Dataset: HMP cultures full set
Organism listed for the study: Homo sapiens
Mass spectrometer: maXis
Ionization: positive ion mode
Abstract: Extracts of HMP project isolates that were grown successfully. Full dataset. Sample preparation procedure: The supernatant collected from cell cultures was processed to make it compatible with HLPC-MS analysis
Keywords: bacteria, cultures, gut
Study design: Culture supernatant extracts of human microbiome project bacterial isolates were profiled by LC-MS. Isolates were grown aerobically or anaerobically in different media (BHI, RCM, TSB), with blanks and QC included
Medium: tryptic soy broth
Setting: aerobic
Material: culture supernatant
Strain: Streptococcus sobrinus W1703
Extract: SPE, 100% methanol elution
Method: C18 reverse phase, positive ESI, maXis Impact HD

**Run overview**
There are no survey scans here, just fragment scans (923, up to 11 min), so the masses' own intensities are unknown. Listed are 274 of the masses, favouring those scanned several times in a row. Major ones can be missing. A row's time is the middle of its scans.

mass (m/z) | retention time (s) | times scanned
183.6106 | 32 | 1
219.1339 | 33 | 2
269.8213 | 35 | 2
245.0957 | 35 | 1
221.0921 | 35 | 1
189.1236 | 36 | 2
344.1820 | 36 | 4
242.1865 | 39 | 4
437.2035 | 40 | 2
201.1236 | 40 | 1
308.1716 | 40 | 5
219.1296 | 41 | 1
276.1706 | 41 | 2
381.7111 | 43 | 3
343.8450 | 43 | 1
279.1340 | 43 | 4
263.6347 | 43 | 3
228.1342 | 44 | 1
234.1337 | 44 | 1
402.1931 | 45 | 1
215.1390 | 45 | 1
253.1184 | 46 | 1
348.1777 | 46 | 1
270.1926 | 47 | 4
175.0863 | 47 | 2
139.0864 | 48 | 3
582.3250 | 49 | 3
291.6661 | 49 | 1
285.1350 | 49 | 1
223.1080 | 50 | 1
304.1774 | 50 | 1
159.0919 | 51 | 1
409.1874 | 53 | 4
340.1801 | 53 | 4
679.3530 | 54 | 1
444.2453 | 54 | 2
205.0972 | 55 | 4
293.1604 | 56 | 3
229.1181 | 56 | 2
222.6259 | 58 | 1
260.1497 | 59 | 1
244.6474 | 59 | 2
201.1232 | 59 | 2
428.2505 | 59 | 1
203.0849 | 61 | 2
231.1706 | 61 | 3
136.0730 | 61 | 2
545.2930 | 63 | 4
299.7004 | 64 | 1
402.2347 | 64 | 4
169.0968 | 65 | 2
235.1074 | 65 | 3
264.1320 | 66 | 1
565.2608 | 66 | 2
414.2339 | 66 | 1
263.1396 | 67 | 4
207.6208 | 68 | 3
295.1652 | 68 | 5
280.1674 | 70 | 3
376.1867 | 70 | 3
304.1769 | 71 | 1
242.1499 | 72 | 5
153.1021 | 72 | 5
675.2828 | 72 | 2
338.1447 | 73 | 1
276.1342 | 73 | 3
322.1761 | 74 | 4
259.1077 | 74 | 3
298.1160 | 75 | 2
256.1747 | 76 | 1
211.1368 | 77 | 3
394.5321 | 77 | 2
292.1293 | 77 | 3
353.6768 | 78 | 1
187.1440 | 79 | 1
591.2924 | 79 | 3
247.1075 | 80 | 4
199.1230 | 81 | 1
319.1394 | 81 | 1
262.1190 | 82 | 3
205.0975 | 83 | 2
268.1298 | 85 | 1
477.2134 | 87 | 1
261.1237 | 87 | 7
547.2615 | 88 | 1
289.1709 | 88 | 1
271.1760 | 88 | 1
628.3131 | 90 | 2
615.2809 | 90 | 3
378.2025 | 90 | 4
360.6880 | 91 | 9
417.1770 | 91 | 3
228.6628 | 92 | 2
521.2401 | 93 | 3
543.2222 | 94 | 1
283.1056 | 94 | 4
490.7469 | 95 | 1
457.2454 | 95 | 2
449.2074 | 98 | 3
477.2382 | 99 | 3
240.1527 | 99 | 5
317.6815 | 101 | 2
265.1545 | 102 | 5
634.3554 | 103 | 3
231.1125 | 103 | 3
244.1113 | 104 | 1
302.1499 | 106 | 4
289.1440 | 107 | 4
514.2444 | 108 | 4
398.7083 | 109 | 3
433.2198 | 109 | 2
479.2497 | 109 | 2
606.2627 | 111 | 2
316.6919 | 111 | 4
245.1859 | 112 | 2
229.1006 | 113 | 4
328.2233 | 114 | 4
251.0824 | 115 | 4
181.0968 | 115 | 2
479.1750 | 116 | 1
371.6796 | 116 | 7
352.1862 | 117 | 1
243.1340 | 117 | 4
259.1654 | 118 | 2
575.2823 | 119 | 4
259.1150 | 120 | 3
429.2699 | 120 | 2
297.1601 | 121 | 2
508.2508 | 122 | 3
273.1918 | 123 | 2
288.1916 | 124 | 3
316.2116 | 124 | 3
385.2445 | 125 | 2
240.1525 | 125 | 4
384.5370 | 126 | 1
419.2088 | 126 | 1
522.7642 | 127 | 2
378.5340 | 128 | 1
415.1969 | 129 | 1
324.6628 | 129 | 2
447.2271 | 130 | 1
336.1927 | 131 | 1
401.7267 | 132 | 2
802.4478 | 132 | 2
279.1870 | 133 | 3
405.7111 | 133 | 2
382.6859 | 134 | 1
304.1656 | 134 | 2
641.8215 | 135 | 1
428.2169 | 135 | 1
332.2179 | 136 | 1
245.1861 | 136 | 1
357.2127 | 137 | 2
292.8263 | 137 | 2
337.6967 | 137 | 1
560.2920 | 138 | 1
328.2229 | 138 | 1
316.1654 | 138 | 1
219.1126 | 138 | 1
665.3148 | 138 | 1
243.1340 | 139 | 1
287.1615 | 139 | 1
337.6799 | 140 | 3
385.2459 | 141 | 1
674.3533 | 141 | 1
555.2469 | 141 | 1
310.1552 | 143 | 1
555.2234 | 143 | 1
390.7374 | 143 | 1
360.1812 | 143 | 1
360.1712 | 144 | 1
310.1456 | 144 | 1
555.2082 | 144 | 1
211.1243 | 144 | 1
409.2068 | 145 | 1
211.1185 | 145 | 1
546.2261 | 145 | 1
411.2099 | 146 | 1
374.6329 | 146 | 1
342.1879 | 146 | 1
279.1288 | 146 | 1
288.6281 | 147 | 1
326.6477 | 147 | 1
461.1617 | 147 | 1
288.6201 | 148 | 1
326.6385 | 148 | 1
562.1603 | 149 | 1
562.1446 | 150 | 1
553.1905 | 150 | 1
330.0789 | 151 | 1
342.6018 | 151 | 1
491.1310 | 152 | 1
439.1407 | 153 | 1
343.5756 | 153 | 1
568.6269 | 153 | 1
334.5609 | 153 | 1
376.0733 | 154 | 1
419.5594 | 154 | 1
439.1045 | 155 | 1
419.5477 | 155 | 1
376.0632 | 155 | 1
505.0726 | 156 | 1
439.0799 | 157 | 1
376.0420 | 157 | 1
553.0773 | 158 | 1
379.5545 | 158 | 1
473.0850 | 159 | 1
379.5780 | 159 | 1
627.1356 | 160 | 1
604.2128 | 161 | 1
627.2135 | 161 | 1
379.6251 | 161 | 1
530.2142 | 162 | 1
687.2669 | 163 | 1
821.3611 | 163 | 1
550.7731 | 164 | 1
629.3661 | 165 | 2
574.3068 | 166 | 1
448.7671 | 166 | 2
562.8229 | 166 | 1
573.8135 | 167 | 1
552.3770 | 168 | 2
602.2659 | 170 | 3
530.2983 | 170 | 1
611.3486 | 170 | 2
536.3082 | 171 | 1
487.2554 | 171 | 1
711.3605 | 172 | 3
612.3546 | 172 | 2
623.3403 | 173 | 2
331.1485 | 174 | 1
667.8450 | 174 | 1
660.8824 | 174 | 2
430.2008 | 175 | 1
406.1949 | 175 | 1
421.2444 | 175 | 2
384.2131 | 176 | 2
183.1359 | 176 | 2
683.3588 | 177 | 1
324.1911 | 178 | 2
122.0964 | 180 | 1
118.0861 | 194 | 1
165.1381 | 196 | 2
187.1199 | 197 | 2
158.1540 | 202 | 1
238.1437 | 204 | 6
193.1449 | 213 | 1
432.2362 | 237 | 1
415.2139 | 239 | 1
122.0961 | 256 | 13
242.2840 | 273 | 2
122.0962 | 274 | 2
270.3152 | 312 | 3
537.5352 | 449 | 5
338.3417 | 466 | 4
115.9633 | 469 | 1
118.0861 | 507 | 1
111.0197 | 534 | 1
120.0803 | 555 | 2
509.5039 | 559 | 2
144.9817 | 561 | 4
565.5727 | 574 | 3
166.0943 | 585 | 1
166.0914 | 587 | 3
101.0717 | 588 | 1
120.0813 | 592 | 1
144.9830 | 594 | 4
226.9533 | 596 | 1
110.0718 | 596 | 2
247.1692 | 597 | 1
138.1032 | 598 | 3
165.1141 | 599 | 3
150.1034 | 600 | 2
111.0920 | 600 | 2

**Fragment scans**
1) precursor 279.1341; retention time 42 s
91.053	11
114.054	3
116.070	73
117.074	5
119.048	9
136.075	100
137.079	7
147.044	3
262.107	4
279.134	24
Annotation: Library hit: tyrosyl-proline; C14H18N2O4; [M+H]+; OC(=O)C1CCCN1C(=O)C(N)Cc1ccc(O)cc1. Belongs to Organic acids and derivatives > Carboxylic acids and derivatives.
Assigned peaks: 279.134 = precursor; 262.107 = C14H16NO4+ (loss of NH3); 147.044 = C9H7O2+; 136.075 = C8H10NO+ tyrosine immonium; 119.048 = C8H7O+; 116.070 = C5H10NO2+; 114.054 = C5H8NO2+; 91.053 = C7H7+ benzyl/tropylium

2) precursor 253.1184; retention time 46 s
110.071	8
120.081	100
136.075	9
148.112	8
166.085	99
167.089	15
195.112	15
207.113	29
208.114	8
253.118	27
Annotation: [M+H]+ of C12H16N2O4; a weak lead is Ser-phe, NC(CO)C(=O)NC(Cc1ccccc1)C(=O)O or something close to it. Estimated probability 0.61. Likely class: Carboxylic acids and derivatives.
Assigned peaks: 253.118 = precursor; 207.113 = C11H15N2O2+ (loss of CH2O2); 195.112 = C10H15N2O2+ (loss of C2H2O2); 166.085 = C9H12NO2+ (loss of C3H5NO2); 148.112 = C10H14N+; 136.075 = C8H10NO+; 120.081 = C8H10N+

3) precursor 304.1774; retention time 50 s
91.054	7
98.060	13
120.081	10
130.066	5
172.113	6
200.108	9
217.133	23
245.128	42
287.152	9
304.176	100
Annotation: Likely N=C(N)NCCCC1NC(=O)C(Cc2ccccc2)NC1=O or a close isomer (C15H21N5O2, [M+H]+). Estimated probability 0.74. Likely class: Carboxylic acids and derivatives.
Assigned peaks: 304.176 = precursor; 245.128 = C14H17N2O2+ (loss of CH5N3); 217.133 = C13H17N2O+ (loss of C2H5N3O); 172.113 = C12H14N+; 130.066 = C9H8N+; 120.081 = C8H10N+; 98.060 = C5H8NO+; 91.054 = C7H7+

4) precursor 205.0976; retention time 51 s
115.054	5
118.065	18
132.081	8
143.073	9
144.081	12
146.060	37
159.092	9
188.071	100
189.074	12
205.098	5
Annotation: Level 2: Tryptophan | C11H12N2O2 | [M+H]+ | NC(Cc1c[nH]c2ccccc12)C(=O)O The isomer O=C(O)CNCc1c[nH]c2ccccc12 fits about as well. Class: Organoheterocyclic compounds / Indoles and derivatives.
Assigned peaks: 205.098 = precursor; 188.071 = C11H10NO2+ (loss of NH3); 159.092 = C10H11N2+ (loss of CH2O2); 146.060 = C9H8NO+ (loss of C2H5NO); 144.081 = C10H10N+ (loss of CH3NO2); 132.081 = C9H10N+ (loss of C2H3NO2); 118.065 = C8H8N+ (loss of C3H5NO2); 115.054 = C9H7+ (loss of C2H6N2O2)

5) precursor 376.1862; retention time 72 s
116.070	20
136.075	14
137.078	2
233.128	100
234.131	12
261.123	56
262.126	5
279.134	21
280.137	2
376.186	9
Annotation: Likely Pro-Tyr-Pro, O=C(NC(Cc1ccc(O)cc1)C(=O)N1CCCC1C(=O)O)C1CCCN1 or a close isomer (C19H25N3O5, [M+H]+). Estimated probability 0.74.
Assigned peaks: 376.186 = precursor; 279.134 = C14H19N2O4+ (loss of C5H7NO); 261.123 = C14H17N2O3+; 233.128 = C13H17N2O2+; 136.075 = C8H10NO+; 116.070 = C5H10NO2+

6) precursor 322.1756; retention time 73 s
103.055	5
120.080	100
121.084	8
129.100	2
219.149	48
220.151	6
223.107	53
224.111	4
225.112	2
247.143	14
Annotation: Likely Val-Phe-Gly, CC(C)C(N)C(=O)NC(Cc1ccccc1)C(=O)NCC(=O)O or a close isomer (C16H23N3O4, [M+H]+). Estimated probability 0.79. Likely class: Polypeptides.
Assigned peaks: 247.143 = C14H19N2O2+ (loss of C2H5NO2); 223.107 = C11H15N2O3+ (loss of C5H9NO); 219.149 = C13H19N2O+; 120.080 = C8H10N+

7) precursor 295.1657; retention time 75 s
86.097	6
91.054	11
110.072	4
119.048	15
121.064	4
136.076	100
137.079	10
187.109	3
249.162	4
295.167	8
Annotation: [M+H]+ of H-Tyr-Leu-OH (C15H22N2O4); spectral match. CC(C)CC(NC(=O)C(N)Cc1ccc(O)cc1)C(=O)O The spectrum does not separate it from H-Tyr-Ile-OH (CCC(C)C(NC(=O)C(N)Cc1ccc(O)cc1)C(=O)O). (Carboxylic acids and derivatives).
Assigned peaks: 295.167 = precursor; 136.076 = C8H10NO+; 121.064 = C8H9O+; 119.048 = C8H7O+; 91.054 = C7H7+; 86.097 = C5H12N+

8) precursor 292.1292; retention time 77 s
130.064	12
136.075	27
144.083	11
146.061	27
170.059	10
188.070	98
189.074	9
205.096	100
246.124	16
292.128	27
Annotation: Likely NC(CO)C(=O)NC(Cc1c[nH]c2ccccc12)C(=O)O or a close isomer (C14H17N3O4, [M+H]+). Estimated probability 0.74. Likely class: Carboxylic acids and derivatives.
Assigned peaks: 292.128 = precursor; 246.124 = C13H16N3O2+ (loss of CH2O2); 205.096 = C11H13N2O2+ (loss of C3H5NO2); 188.070 = C11H10NO2+; 170.059 = C11H8NO+; 146.061 = C9H8NO+; 136.075 = C8H10NO+; 130.064 = C9H8N+

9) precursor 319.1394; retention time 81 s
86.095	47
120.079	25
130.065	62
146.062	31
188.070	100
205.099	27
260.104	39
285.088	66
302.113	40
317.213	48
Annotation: Likely Asn-Trp, NC(=O)CC(N)C(=O)NC(Cc1c[nH]c2ccccc12)C(=O)O or a close isomer (C15H18N4O4, [M+H]+). Estimated probability 0.71. Likely class: Carboxylic acids and derivatives.
Assigned peaks: 302.113 = C15H16N3O4+ (loss of NH3); 188.070 = C11H10NO2+; 130.065 = C9H8N+; 120.079 = C8H10N+

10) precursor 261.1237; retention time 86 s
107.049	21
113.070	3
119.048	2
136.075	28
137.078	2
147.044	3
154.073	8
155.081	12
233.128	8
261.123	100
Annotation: Putatively cyclo(tyrosyl-prolyl) (C14H16N2O3, [M+H]+): Oc1ccc(CC2N=C(O)C3CCCN3C2=O)cc1. Class: Organic acids and derivatives / Carboxylic acids and derivatives.
Assigned peaks: 261.123 = precursor; 233.128 = C13H17N2O2+ (loss of CO); 155.081 = C7H11N2O2+; 154.073 = C7H10N2O2+•; 147.044 = C9H7O2+; 136.075 = C8H10NO+ tyrosine immonium; 119.048 = C8H7O+; 113.070 = C5H9N2O+; 107.049 = C7H7O+ hydroxybenzyl

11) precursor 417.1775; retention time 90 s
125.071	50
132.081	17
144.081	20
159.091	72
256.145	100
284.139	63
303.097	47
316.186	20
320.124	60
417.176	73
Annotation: Likely O=C(O)CC(NC(=O)C(Cc1c[nH]c2ccccc12)NC(=O)C1CCCN1)C(=O)O or a close isomer (C20H24N4O6, [M+H]+). Estimated probability 0.78.
Assigned peaks: 417.176 = precursor; 320.124 = C15H18N3O5+ (loss of C5H7NO); 303.097 = C15H15N2O5+; 284.139 = C16H18N3O2+; 256.145 = C15H18N3O+; 159.091 = C10H11N2+; 144.081 = C10H10N+; 132.081 = C9H10N+; 125.071 = C6H9N2O+

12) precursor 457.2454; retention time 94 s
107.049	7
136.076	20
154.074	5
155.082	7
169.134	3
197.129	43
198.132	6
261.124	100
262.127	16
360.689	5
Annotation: [M+H]+ of C24H32N4O5; a weak lead is Mabetailiamide, CC(C)C1NC(=O)C2CCCN2C(=O)C(Cc2ccc(O)cc2)NC(=O)C2CCCN2C1=O or something close to it. Estimated probability 0.60. Likely class: Carboxylic acids and derivatives.
Assigned peaks: 261.124 = C14H17N2O3+; 197.129 = C10H17N2O2+; 155.082 = C7H11N2O2+; 136.076 = C8H10NO+; 107.049 = C7H7O+

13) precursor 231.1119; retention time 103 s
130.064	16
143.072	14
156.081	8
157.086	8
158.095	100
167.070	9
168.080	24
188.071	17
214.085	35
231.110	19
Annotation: C13H14N2O2, [M+H]+: Tetrahydroharman-3-carboxylic acid or an isomer (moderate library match). CC1NC(C(=O)O)Cc2c1[nH]c1ccccc21. Belongs to Harmala alkaloids.
Assigned peaks: 231.110 = precursor; 214.085 = C13H12NO2+ (loss of NH3); 188.071 = C11H10NO2+ (loss of C2H5N); 168.080 = C12H10N+ (loss of CH5NO2); 158.095 = C11H12N+ (loss of C2H3NO2); 156.081 = C11H10N+ (loss of C2H5NO2); 143.072 = C10H9N+•; 130.064 = C9H8N+

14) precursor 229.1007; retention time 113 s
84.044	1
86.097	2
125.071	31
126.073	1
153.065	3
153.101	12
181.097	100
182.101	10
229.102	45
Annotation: [M+H]+ of C10H16N2O2S; a weak lead is cyclo(methionylpropyl), CSCCC1NC(=O)C2CCCN2C1=O or something close to it. Estimated probability 0.60.
Assigned peaks: 229.102 = precursor; 181.097 = C9H13N2O2+ (loss of CH4S); 153.101 = C8H13N2O+ (loss of C2H4OS); 125.071 = C6H9N2O+

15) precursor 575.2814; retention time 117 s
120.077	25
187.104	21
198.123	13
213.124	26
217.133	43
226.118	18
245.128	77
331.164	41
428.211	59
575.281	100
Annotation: [M+H]+ of C27H38N6O8; a weak lead is NC(=O)CCC(NC(=O)C1CCCN1C(=O)C1CCCN1C(=O)C(N)Cc1ccccc1)C(=O)NC(CO)C(=O)O or something close to it. Estimated probability 0.69. Likely class: Polypeptides.
Assigned peaks: 575.281 = precursor; 428.211 = C18H30N5O7+; 331.164 = C18H23N2O4+; 245.128 = C14H17N2O2+; 226.118 = C10H16N3O3+; 217.133 = C13H17N2O+; 213.124 = C10H17N2O3+; 198.123 = C9H16N3O2+; 120.077 = C3H10N3O2+

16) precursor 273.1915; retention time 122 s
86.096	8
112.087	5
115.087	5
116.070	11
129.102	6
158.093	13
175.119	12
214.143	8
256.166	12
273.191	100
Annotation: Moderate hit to Arg-C6:0, CCCCCC(=O)NC(CCCNC(=N)N)C(=O)O; C12H24N4O3 as [M+H]+. The formula is firmer than the structure.
Assigned peaks: 273.191 = precursor; 256.166 = C12H22N3O3+ (loss of NH3); 214.143 = C11H20NO3+ (loss of CH5N3); 175.119 = C6H15N4O2+ (loss of C6H10O); 158.093 = C6H12N3O2+; 116.070 = C5H10NO2+; 115.087 = C5H11N2O+; 112.087 = C5H10N3+; 86.096 = C5H12N+

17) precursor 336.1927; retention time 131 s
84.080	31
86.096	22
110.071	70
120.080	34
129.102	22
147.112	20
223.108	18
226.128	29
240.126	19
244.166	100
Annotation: [M+H]+ of C17H25N3O4; a weak lead is Leu-Phe-Gly, CC(C)CC(N)C(=O)NC(Cc1ccccc1)C(=O)NCC(=O)O or something close to it. Estimated probability 0.51. Likely class: Polypeptides. A better scan would help confirm this.
Structure candidates for C17H25N3O4 [M+H]+, most likely first: Leu-Phe-Gly, CC(C)CC(N)C(=O)NC(Cc1ccccc1)C(=O)NCC(=O)O: 31%; Ile-Phe-Gly, CCC(C)C(N)C(=O)NC(Cc1ccccc1)C(=O)NCC(=O)O: 5%; something else: 64%
Assigned peaks: 244.166 = C11H22N3O3+ (loss of C6H4O); 240.126 = C15H16N2O+•; 223.108 = C11H15N2O3+; 147.112 = C6H15N2O2+; 129.102 = C6H13N2O+; 120.080 = C8H10N+; 110.071 = C5H8N3+; 86.096 = C5H12N+; 84.080 = C5H10N+

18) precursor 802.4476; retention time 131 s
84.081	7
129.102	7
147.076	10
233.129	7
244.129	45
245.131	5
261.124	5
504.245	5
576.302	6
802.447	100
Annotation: [M+H]+ of C38H59N9O10; a weak lead is CC(NC(=O)C(N)CCCCN)C(=O)NC(C(=O)N1CCCC1C(=O)NC(Cc1ccc(O)cc1)C(=O)N1CCCC1C(=O)NC(CCC(N)=O)C(=O)O)C(C)C or something close to it. Estimated probability 0.56. Likely class: Carboxylic acids and derivatives.
Assigned peaks: 802.447 = precursor; 233.129 = C13H17N2O2+; 147.076 = C5H11N2O3+; 129.102 = C6H13N2O+; 84.081 = C5H10N+

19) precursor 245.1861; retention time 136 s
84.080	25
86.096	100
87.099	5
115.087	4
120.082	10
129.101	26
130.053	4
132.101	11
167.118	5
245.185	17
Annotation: Likely H-Ile-Leu-OH, CCC(C)C(N)C(=O)NC(CC(C)C)C(=O)O or a close isomer (C12H24N2O3, [M+H]+). Estimated probability 0.73. Likely class: Carboxylic acids and derivatives.
Assigned peaks: 245.185 = precursor; 167.118 = C9H15N2O+; 132.101 = C6H14NO2+; 129.101 = C6H13N2O+; 120.082 = C8H10N+; 115.087 = C5H11N2O+; 86.096 = C5H12N+; 84.080 = C5H10N+

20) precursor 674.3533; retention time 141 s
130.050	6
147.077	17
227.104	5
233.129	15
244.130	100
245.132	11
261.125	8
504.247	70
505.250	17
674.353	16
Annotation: [M+H]+ of C32H47N7O9; a weak lead is CC(N)C(=O)NC(C(=O)N1CCCC1C(=O)NC(Cc1ccc(O)cc1)C(=O)N1CCCC1C(=O)NC(CCC(N)=O)C(=O)O)C(C)C or something close to it. Estimated probability 0.51.
Assigned peaks: 674.353 = precursor; 233.129 = C13H17N2O2+; 147.077 = C5H11N2O3+; 130.050 = C5H8NO3+

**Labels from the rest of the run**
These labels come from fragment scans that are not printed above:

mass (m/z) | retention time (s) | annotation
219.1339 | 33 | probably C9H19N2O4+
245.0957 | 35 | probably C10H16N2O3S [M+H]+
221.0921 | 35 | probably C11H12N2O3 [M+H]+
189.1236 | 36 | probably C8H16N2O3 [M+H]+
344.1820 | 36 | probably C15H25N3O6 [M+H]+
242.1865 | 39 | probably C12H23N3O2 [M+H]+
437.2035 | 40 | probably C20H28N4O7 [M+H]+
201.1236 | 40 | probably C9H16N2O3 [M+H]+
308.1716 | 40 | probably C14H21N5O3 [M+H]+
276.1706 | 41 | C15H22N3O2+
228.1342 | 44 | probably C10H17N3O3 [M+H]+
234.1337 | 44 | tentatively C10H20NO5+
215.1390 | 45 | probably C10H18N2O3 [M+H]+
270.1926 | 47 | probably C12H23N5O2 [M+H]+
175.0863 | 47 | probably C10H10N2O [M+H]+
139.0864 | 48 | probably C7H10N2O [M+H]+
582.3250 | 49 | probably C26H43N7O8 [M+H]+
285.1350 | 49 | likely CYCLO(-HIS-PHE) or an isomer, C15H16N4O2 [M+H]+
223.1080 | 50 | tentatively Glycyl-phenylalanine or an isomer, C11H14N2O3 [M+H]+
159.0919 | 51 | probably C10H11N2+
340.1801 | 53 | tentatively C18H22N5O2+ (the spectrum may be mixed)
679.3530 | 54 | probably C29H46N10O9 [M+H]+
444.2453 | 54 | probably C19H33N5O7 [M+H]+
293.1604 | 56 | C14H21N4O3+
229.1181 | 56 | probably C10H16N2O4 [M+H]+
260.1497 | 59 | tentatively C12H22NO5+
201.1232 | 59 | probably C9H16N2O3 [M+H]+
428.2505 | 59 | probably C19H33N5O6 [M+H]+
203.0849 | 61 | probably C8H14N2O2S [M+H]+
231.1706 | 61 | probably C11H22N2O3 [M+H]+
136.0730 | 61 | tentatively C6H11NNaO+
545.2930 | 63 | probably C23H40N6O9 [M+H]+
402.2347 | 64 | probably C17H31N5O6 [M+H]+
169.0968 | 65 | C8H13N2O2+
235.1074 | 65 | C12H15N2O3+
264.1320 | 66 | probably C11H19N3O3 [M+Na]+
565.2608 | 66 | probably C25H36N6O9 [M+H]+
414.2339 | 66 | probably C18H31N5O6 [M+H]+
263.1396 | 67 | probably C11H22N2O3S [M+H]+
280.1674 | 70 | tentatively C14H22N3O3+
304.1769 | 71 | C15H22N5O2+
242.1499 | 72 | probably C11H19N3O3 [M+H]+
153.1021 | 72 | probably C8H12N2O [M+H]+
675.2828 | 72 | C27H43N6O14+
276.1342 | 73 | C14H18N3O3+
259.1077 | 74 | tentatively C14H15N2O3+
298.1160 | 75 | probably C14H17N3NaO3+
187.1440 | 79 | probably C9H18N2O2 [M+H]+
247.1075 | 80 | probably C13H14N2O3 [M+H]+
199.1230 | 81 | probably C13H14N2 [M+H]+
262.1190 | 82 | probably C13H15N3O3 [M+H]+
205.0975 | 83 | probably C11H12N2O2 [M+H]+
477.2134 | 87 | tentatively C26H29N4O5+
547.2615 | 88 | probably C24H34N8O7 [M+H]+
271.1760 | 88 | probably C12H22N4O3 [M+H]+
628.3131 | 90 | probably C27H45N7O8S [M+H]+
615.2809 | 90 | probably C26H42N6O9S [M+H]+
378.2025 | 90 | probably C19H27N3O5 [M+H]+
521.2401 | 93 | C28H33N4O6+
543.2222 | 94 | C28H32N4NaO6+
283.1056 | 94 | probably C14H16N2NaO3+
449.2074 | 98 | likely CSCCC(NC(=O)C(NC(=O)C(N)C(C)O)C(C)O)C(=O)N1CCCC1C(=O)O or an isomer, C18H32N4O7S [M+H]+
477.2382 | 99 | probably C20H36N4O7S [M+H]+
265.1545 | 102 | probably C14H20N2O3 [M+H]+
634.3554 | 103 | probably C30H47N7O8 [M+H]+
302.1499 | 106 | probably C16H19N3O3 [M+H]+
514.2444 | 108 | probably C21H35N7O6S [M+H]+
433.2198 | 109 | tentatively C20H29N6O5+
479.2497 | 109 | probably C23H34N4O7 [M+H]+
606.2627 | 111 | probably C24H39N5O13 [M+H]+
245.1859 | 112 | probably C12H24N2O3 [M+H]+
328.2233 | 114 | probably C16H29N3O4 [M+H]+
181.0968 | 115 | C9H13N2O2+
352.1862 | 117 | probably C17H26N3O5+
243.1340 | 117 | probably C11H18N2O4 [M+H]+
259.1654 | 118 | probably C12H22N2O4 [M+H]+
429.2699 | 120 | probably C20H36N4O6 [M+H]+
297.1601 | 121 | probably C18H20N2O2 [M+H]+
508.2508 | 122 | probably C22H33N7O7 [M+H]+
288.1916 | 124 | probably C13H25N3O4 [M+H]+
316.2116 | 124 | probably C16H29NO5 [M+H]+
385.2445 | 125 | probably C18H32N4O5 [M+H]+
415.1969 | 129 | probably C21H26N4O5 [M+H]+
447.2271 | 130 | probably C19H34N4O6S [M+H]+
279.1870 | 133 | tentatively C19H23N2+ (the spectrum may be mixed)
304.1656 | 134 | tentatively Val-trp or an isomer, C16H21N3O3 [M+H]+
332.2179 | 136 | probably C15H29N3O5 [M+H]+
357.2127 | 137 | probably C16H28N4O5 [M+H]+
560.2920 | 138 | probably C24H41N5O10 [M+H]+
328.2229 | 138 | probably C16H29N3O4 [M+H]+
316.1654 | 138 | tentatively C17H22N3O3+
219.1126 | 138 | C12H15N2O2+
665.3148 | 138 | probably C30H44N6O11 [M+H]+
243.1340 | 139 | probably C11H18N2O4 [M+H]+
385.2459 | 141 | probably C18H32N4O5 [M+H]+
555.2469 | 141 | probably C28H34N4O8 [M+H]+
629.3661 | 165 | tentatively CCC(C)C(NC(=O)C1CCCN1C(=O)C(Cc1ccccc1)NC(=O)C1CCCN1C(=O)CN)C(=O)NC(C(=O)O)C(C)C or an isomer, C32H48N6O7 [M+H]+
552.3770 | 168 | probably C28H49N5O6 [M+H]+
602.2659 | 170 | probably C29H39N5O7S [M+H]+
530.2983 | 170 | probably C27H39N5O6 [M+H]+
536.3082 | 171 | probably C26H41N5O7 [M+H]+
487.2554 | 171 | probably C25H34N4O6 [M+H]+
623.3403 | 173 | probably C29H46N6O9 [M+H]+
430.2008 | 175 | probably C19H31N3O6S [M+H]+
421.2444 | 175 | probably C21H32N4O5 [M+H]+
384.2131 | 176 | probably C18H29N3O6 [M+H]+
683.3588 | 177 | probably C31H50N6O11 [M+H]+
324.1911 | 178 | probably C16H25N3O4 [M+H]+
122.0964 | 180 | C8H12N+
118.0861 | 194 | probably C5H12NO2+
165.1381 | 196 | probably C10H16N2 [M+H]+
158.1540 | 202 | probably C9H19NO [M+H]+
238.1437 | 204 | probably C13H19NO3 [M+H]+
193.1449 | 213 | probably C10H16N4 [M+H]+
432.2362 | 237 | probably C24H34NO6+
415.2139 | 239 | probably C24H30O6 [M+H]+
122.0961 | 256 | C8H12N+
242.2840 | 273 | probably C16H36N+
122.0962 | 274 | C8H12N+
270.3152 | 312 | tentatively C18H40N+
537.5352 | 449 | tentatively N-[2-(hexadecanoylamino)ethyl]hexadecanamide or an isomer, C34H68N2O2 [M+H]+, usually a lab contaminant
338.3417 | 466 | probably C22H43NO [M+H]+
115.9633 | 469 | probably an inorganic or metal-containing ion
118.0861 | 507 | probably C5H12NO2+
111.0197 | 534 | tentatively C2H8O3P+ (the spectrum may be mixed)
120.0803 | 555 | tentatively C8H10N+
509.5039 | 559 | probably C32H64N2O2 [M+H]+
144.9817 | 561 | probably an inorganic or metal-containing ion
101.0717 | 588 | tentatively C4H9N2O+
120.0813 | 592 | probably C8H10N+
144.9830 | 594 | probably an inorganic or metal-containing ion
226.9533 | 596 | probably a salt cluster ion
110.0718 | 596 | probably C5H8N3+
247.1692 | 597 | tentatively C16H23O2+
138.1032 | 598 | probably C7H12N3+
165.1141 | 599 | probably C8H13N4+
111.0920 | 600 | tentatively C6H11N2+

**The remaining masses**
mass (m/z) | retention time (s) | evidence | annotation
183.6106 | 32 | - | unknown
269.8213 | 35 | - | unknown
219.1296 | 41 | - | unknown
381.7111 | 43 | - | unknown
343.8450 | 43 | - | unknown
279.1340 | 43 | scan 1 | putatively tyrosyl-proline, C14H18N2O4 [M+H]+
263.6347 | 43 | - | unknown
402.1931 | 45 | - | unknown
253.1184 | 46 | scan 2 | tentatively Ser-phe or an isomer, C12H16N2O4 [M+H]+
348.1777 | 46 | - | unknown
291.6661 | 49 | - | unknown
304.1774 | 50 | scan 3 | likely N=C(N)NCCCC1NC(=O)C(Cc2ccccc2)NC1=O or an isomer, C15H21N5O2 [M+H]+
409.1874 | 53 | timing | probably [2M+H]+ of the molecule that gives 205.0972 (putatively Tryptophan or an isomer)
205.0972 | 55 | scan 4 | putatively Tryptophan or an isomer, C11H12N2O2 [M+H]+
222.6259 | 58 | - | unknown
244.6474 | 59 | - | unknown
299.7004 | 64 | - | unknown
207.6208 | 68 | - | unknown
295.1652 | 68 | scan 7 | putatively H-Tyr-Leu-OH or an isomer, C15H22N2O4 [M+H]+
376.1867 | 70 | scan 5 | likely Pro-Tyr-Pro or an isomer, C19H25N3O5 [M+H]+
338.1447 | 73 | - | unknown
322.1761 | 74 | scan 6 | likely Val-Phe-Gly or an isomer, C16H23N3O4 [M+H]+
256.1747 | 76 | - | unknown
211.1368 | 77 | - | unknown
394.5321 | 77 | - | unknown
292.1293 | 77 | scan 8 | likely NC(CO)C(=O)NC(Cc1c[nH]c2ccccc12)C(=O)O or an isomer, C14H17N3O4 [M+H]+
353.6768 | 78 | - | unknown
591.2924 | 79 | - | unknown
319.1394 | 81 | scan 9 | likely Asn-Trp or an isomer, C15H18N4O4 [M+H]+
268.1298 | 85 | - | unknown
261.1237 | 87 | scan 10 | putatively cyclo(tyrosyl-prolyl), C14H16N2O3 [M+H]+
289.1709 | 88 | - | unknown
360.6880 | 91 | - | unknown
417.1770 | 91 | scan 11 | likely O=C(O)CC(NC(=O)C(Cc1c[nH]c2ccccc12)NC(=O)C1CCCN1)C(=O)O or an isomer, C20H24N4O6 [M+H]+
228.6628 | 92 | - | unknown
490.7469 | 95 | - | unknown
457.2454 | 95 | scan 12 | tentatively Mabetailiamide or an isomer, C24H32N4O5 [M+H]+
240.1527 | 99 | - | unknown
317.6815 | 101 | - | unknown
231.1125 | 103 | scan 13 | tentatively Tetrahydroharman-3-carboxylic acid or an isomer, C13H14N2O2 [M+H]+
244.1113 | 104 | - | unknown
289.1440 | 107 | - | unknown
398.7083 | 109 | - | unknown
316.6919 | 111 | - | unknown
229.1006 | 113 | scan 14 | tentatively cyclo(methionylpropyl) or an isomer, C10H16N2O2S [M+H]+
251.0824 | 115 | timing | probably [M+Na]+ of the molecule that gives 229.1006 (tentatively cyclo(methionylpropyl) or an isomer)
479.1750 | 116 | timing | probably [2M+Na]+ of the molecule that gives 229.1006 (tentatively cyclo(methionylpropyl) or an isomer)
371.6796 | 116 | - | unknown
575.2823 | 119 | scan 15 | tentatively NC(=O)CCC(NC(=O)C1CCCN1C(=O)C1CCCN1C(=O)C(N)Cc1ccccc1)C(=O)NC(CO)C(=O)O or an isomer, C27H38N6O8 [M+H]+
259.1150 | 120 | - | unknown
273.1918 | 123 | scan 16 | tentatively Arg-C6:0 or an isomer, C12H24N4O3 [M+H]+
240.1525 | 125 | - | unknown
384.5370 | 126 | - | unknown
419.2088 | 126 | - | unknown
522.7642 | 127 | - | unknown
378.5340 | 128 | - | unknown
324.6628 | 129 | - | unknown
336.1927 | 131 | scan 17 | tentatively Leu-Phe-Gly or an isomer, C17H25N3O4 [M+H]+
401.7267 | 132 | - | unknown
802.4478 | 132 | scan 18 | tentatively CC(NC(=O)C(N)CCCCN)C(=O)NC(C(=O)N1CCCC1C(=O)NC(Cc1ccc(O)cc1)C(=O)N1CCCC1C(=O)NC(CCC(N)=O)C(=O)O)C(C)C or an isomer, C38H59N9O10 [M+H]+
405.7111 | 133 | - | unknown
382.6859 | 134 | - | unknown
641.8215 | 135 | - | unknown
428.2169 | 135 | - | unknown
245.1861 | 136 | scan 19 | likely H-Ile-Leu-OH or an isomer, C12H24N2O3 [M+H]+
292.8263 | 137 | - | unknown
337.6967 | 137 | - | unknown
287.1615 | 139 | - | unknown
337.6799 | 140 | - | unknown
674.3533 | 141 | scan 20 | tentatively CC(N)C(=O)NC(C(=O)N1CCCC1C(=O)NC(Cc1ccc(O)cc1)C(=O)N1CCCC1C(=O)NC(CCC(N)=O)C(=O)O)C(C)C or an isomer, C32H47N7O9 [M+H]+
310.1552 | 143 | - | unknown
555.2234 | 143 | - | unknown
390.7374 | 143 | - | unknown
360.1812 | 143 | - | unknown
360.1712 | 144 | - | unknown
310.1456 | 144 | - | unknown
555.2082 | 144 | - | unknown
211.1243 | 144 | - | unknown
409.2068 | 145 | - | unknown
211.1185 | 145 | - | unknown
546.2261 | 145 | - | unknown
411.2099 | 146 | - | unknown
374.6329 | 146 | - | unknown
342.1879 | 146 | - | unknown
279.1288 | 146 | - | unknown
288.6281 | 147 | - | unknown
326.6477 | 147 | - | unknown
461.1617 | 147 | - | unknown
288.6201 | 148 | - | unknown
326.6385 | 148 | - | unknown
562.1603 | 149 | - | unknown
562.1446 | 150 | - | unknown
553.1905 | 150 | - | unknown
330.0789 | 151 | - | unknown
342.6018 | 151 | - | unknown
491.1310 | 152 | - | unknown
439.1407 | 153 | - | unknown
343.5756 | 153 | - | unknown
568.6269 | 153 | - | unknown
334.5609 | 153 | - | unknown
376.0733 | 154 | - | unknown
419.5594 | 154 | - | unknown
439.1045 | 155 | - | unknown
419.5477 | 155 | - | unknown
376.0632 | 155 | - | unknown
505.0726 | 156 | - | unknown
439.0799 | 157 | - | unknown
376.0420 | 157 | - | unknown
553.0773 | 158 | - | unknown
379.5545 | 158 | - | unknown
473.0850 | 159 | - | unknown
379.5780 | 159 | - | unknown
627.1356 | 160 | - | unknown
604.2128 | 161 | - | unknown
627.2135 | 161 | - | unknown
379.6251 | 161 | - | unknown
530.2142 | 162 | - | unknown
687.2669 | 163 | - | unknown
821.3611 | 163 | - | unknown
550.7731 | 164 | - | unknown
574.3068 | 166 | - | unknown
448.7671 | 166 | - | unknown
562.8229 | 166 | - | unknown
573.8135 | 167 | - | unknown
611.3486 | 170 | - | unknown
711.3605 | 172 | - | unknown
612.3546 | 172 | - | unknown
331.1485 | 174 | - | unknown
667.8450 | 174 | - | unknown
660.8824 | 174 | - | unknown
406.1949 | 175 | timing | probably [M+Na]+ of the molecule that gives 384.2131 (C18H29N3O6)
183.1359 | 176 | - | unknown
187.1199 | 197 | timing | probably [M+Na]+ of the molecule that gives 165.1381 (C10H16N2)
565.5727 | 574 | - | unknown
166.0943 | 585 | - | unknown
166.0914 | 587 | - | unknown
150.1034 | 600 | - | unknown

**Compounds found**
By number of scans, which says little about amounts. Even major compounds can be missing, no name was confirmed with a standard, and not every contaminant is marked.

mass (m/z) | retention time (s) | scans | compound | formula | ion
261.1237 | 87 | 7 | putatively cyclo(tyrosyl-prolyl) | C14H16N2O3 | [M+H]+
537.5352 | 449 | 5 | tentatively N-[2-(hexadecanoylamino)ethyl]hexadecanamide or an isomer, usually a lab contaminant | C34H68N2O2 | [M+H]+
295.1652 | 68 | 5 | putatively H-Tyr-Leu-OH or an isomer | C15H22N2O4 | [M+H]+
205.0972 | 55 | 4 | putatively Tryptophan or an isomer | C11H12N2O2 | [M+H]+
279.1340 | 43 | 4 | putatively tyrosyl-proline | C14H18N2O4 | [M+H]+
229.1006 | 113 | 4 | tentatively cyclo(methionylpropyl) or an isomer | C10H16N2O2S | [M+H]+
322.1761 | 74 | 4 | likely Val-Phe-Gly or an isomer | C16H23N3O4 | [M+H]+
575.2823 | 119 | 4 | tentatively NC(=O)CCC(NC(=O)C1CCCN1C(=O)C1CCCN1C(=O)C(N)Cc1ccccc1)C(=O)NC(CO)C(=O)O or an isomer | C27H38N6O8 | [M+H]+
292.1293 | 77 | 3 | likely NC(CO)C(=O)NC(Cc1c[nH]c2ccccc12)C(=O)O or an isomer | C14H17N3O4 | [M+H]+
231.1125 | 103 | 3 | tentatively Tetrahydroharman-3-carboxylic acid or an isomer | C13H14N2O2 | [M+H]+
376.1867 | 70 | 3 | likely Pro-Tyr-Pro or an isomer | C19H25N3O5 | [M+H]+
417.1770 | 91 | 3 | likely O=C(O)CC(NC(=O)C(Cc1c[nH]c2ccccc12)NC(=O)C1CCCN1)C(=O)O or an isomer | C20H24N4O6 | [M+H]+
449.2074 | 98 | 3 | likely CSCCC(NC(=O)C(NC(=O)C(N)C(C)O)C(C)O)C(=O)N1CCCC1C(=O)O or an isomer | C18H32N4O7S | [M+H]+
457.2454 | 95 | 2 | tentatively Mabetailiamide or an isomer | C24H32N4O5 | [M+H]+
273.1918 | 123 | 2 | tentatively Arg-C6:0 or an isomer | C12H24N4O3 | [M+H]+
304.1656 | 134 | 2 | tentatively Val-trp or an isomer | C16H21N3O3 | [M+H]+
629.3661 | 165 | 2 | tentatively CCC(C)C(NC(=O)C1CCCN1C(=O)C(Cc1ccccc1)NC(=O)C1CCCN1C(=O)CN)C(=O)NC(C(=O)O)C(C)C or an isomer | C32H48N6O7 | [M+H]+
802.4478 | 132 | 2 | tentatively CC(NC(=O)C(N)CCCCN)C(=O)NC(C(=O)N1CCCC1C(=O)NC(Cc1ccc(O)cc1)C(=O)N1CCCC1C(=O)NC(CCC(N)=O)C(=O)O)C(C)C or an isomer | C38H59N9O10 | [M+H]+
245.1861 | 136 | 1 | likely H-Ile-Leu-OH or an isomer | C12H24N2O3 | [M+H]+
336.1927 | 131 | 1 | tentatively Leu-Phe-Gly or an isomer | C17H25N3O4 | [M+H]+
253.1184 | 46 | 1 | tentatively Ser-phe or an isomer | C12H16N2O4 | [M+H]+
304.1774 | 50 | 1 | likely N=C(N)NCCCC1NC(=O)C(Cc2ccccc2)NC1=O or an isomer | C15H21N5O2 | [M+H]+
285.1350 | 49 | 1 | likely CYCLO(-HIS-PHE) or an isomer | C15H16N4O2 | [M+H]+
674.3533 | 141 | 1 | tentatively CC(N)C(=O)NC(C(=O)N1CCCC1C(=O)NC(Cc1ccc(O)cc1)C(=O)N1CCCC1C(=O)NC(CCC(N)=O)C(=O)O)C(C)C or an isomer | C32H47N7O9 | [M+H]+
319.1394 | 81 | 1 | likely Asn-Trp or an isomer | C15H18N4O4 | [M+H]+
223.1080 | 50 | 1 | tentatively Glycyl-phenylalanine or an isomer | C11H14N2O3 | [M+H]+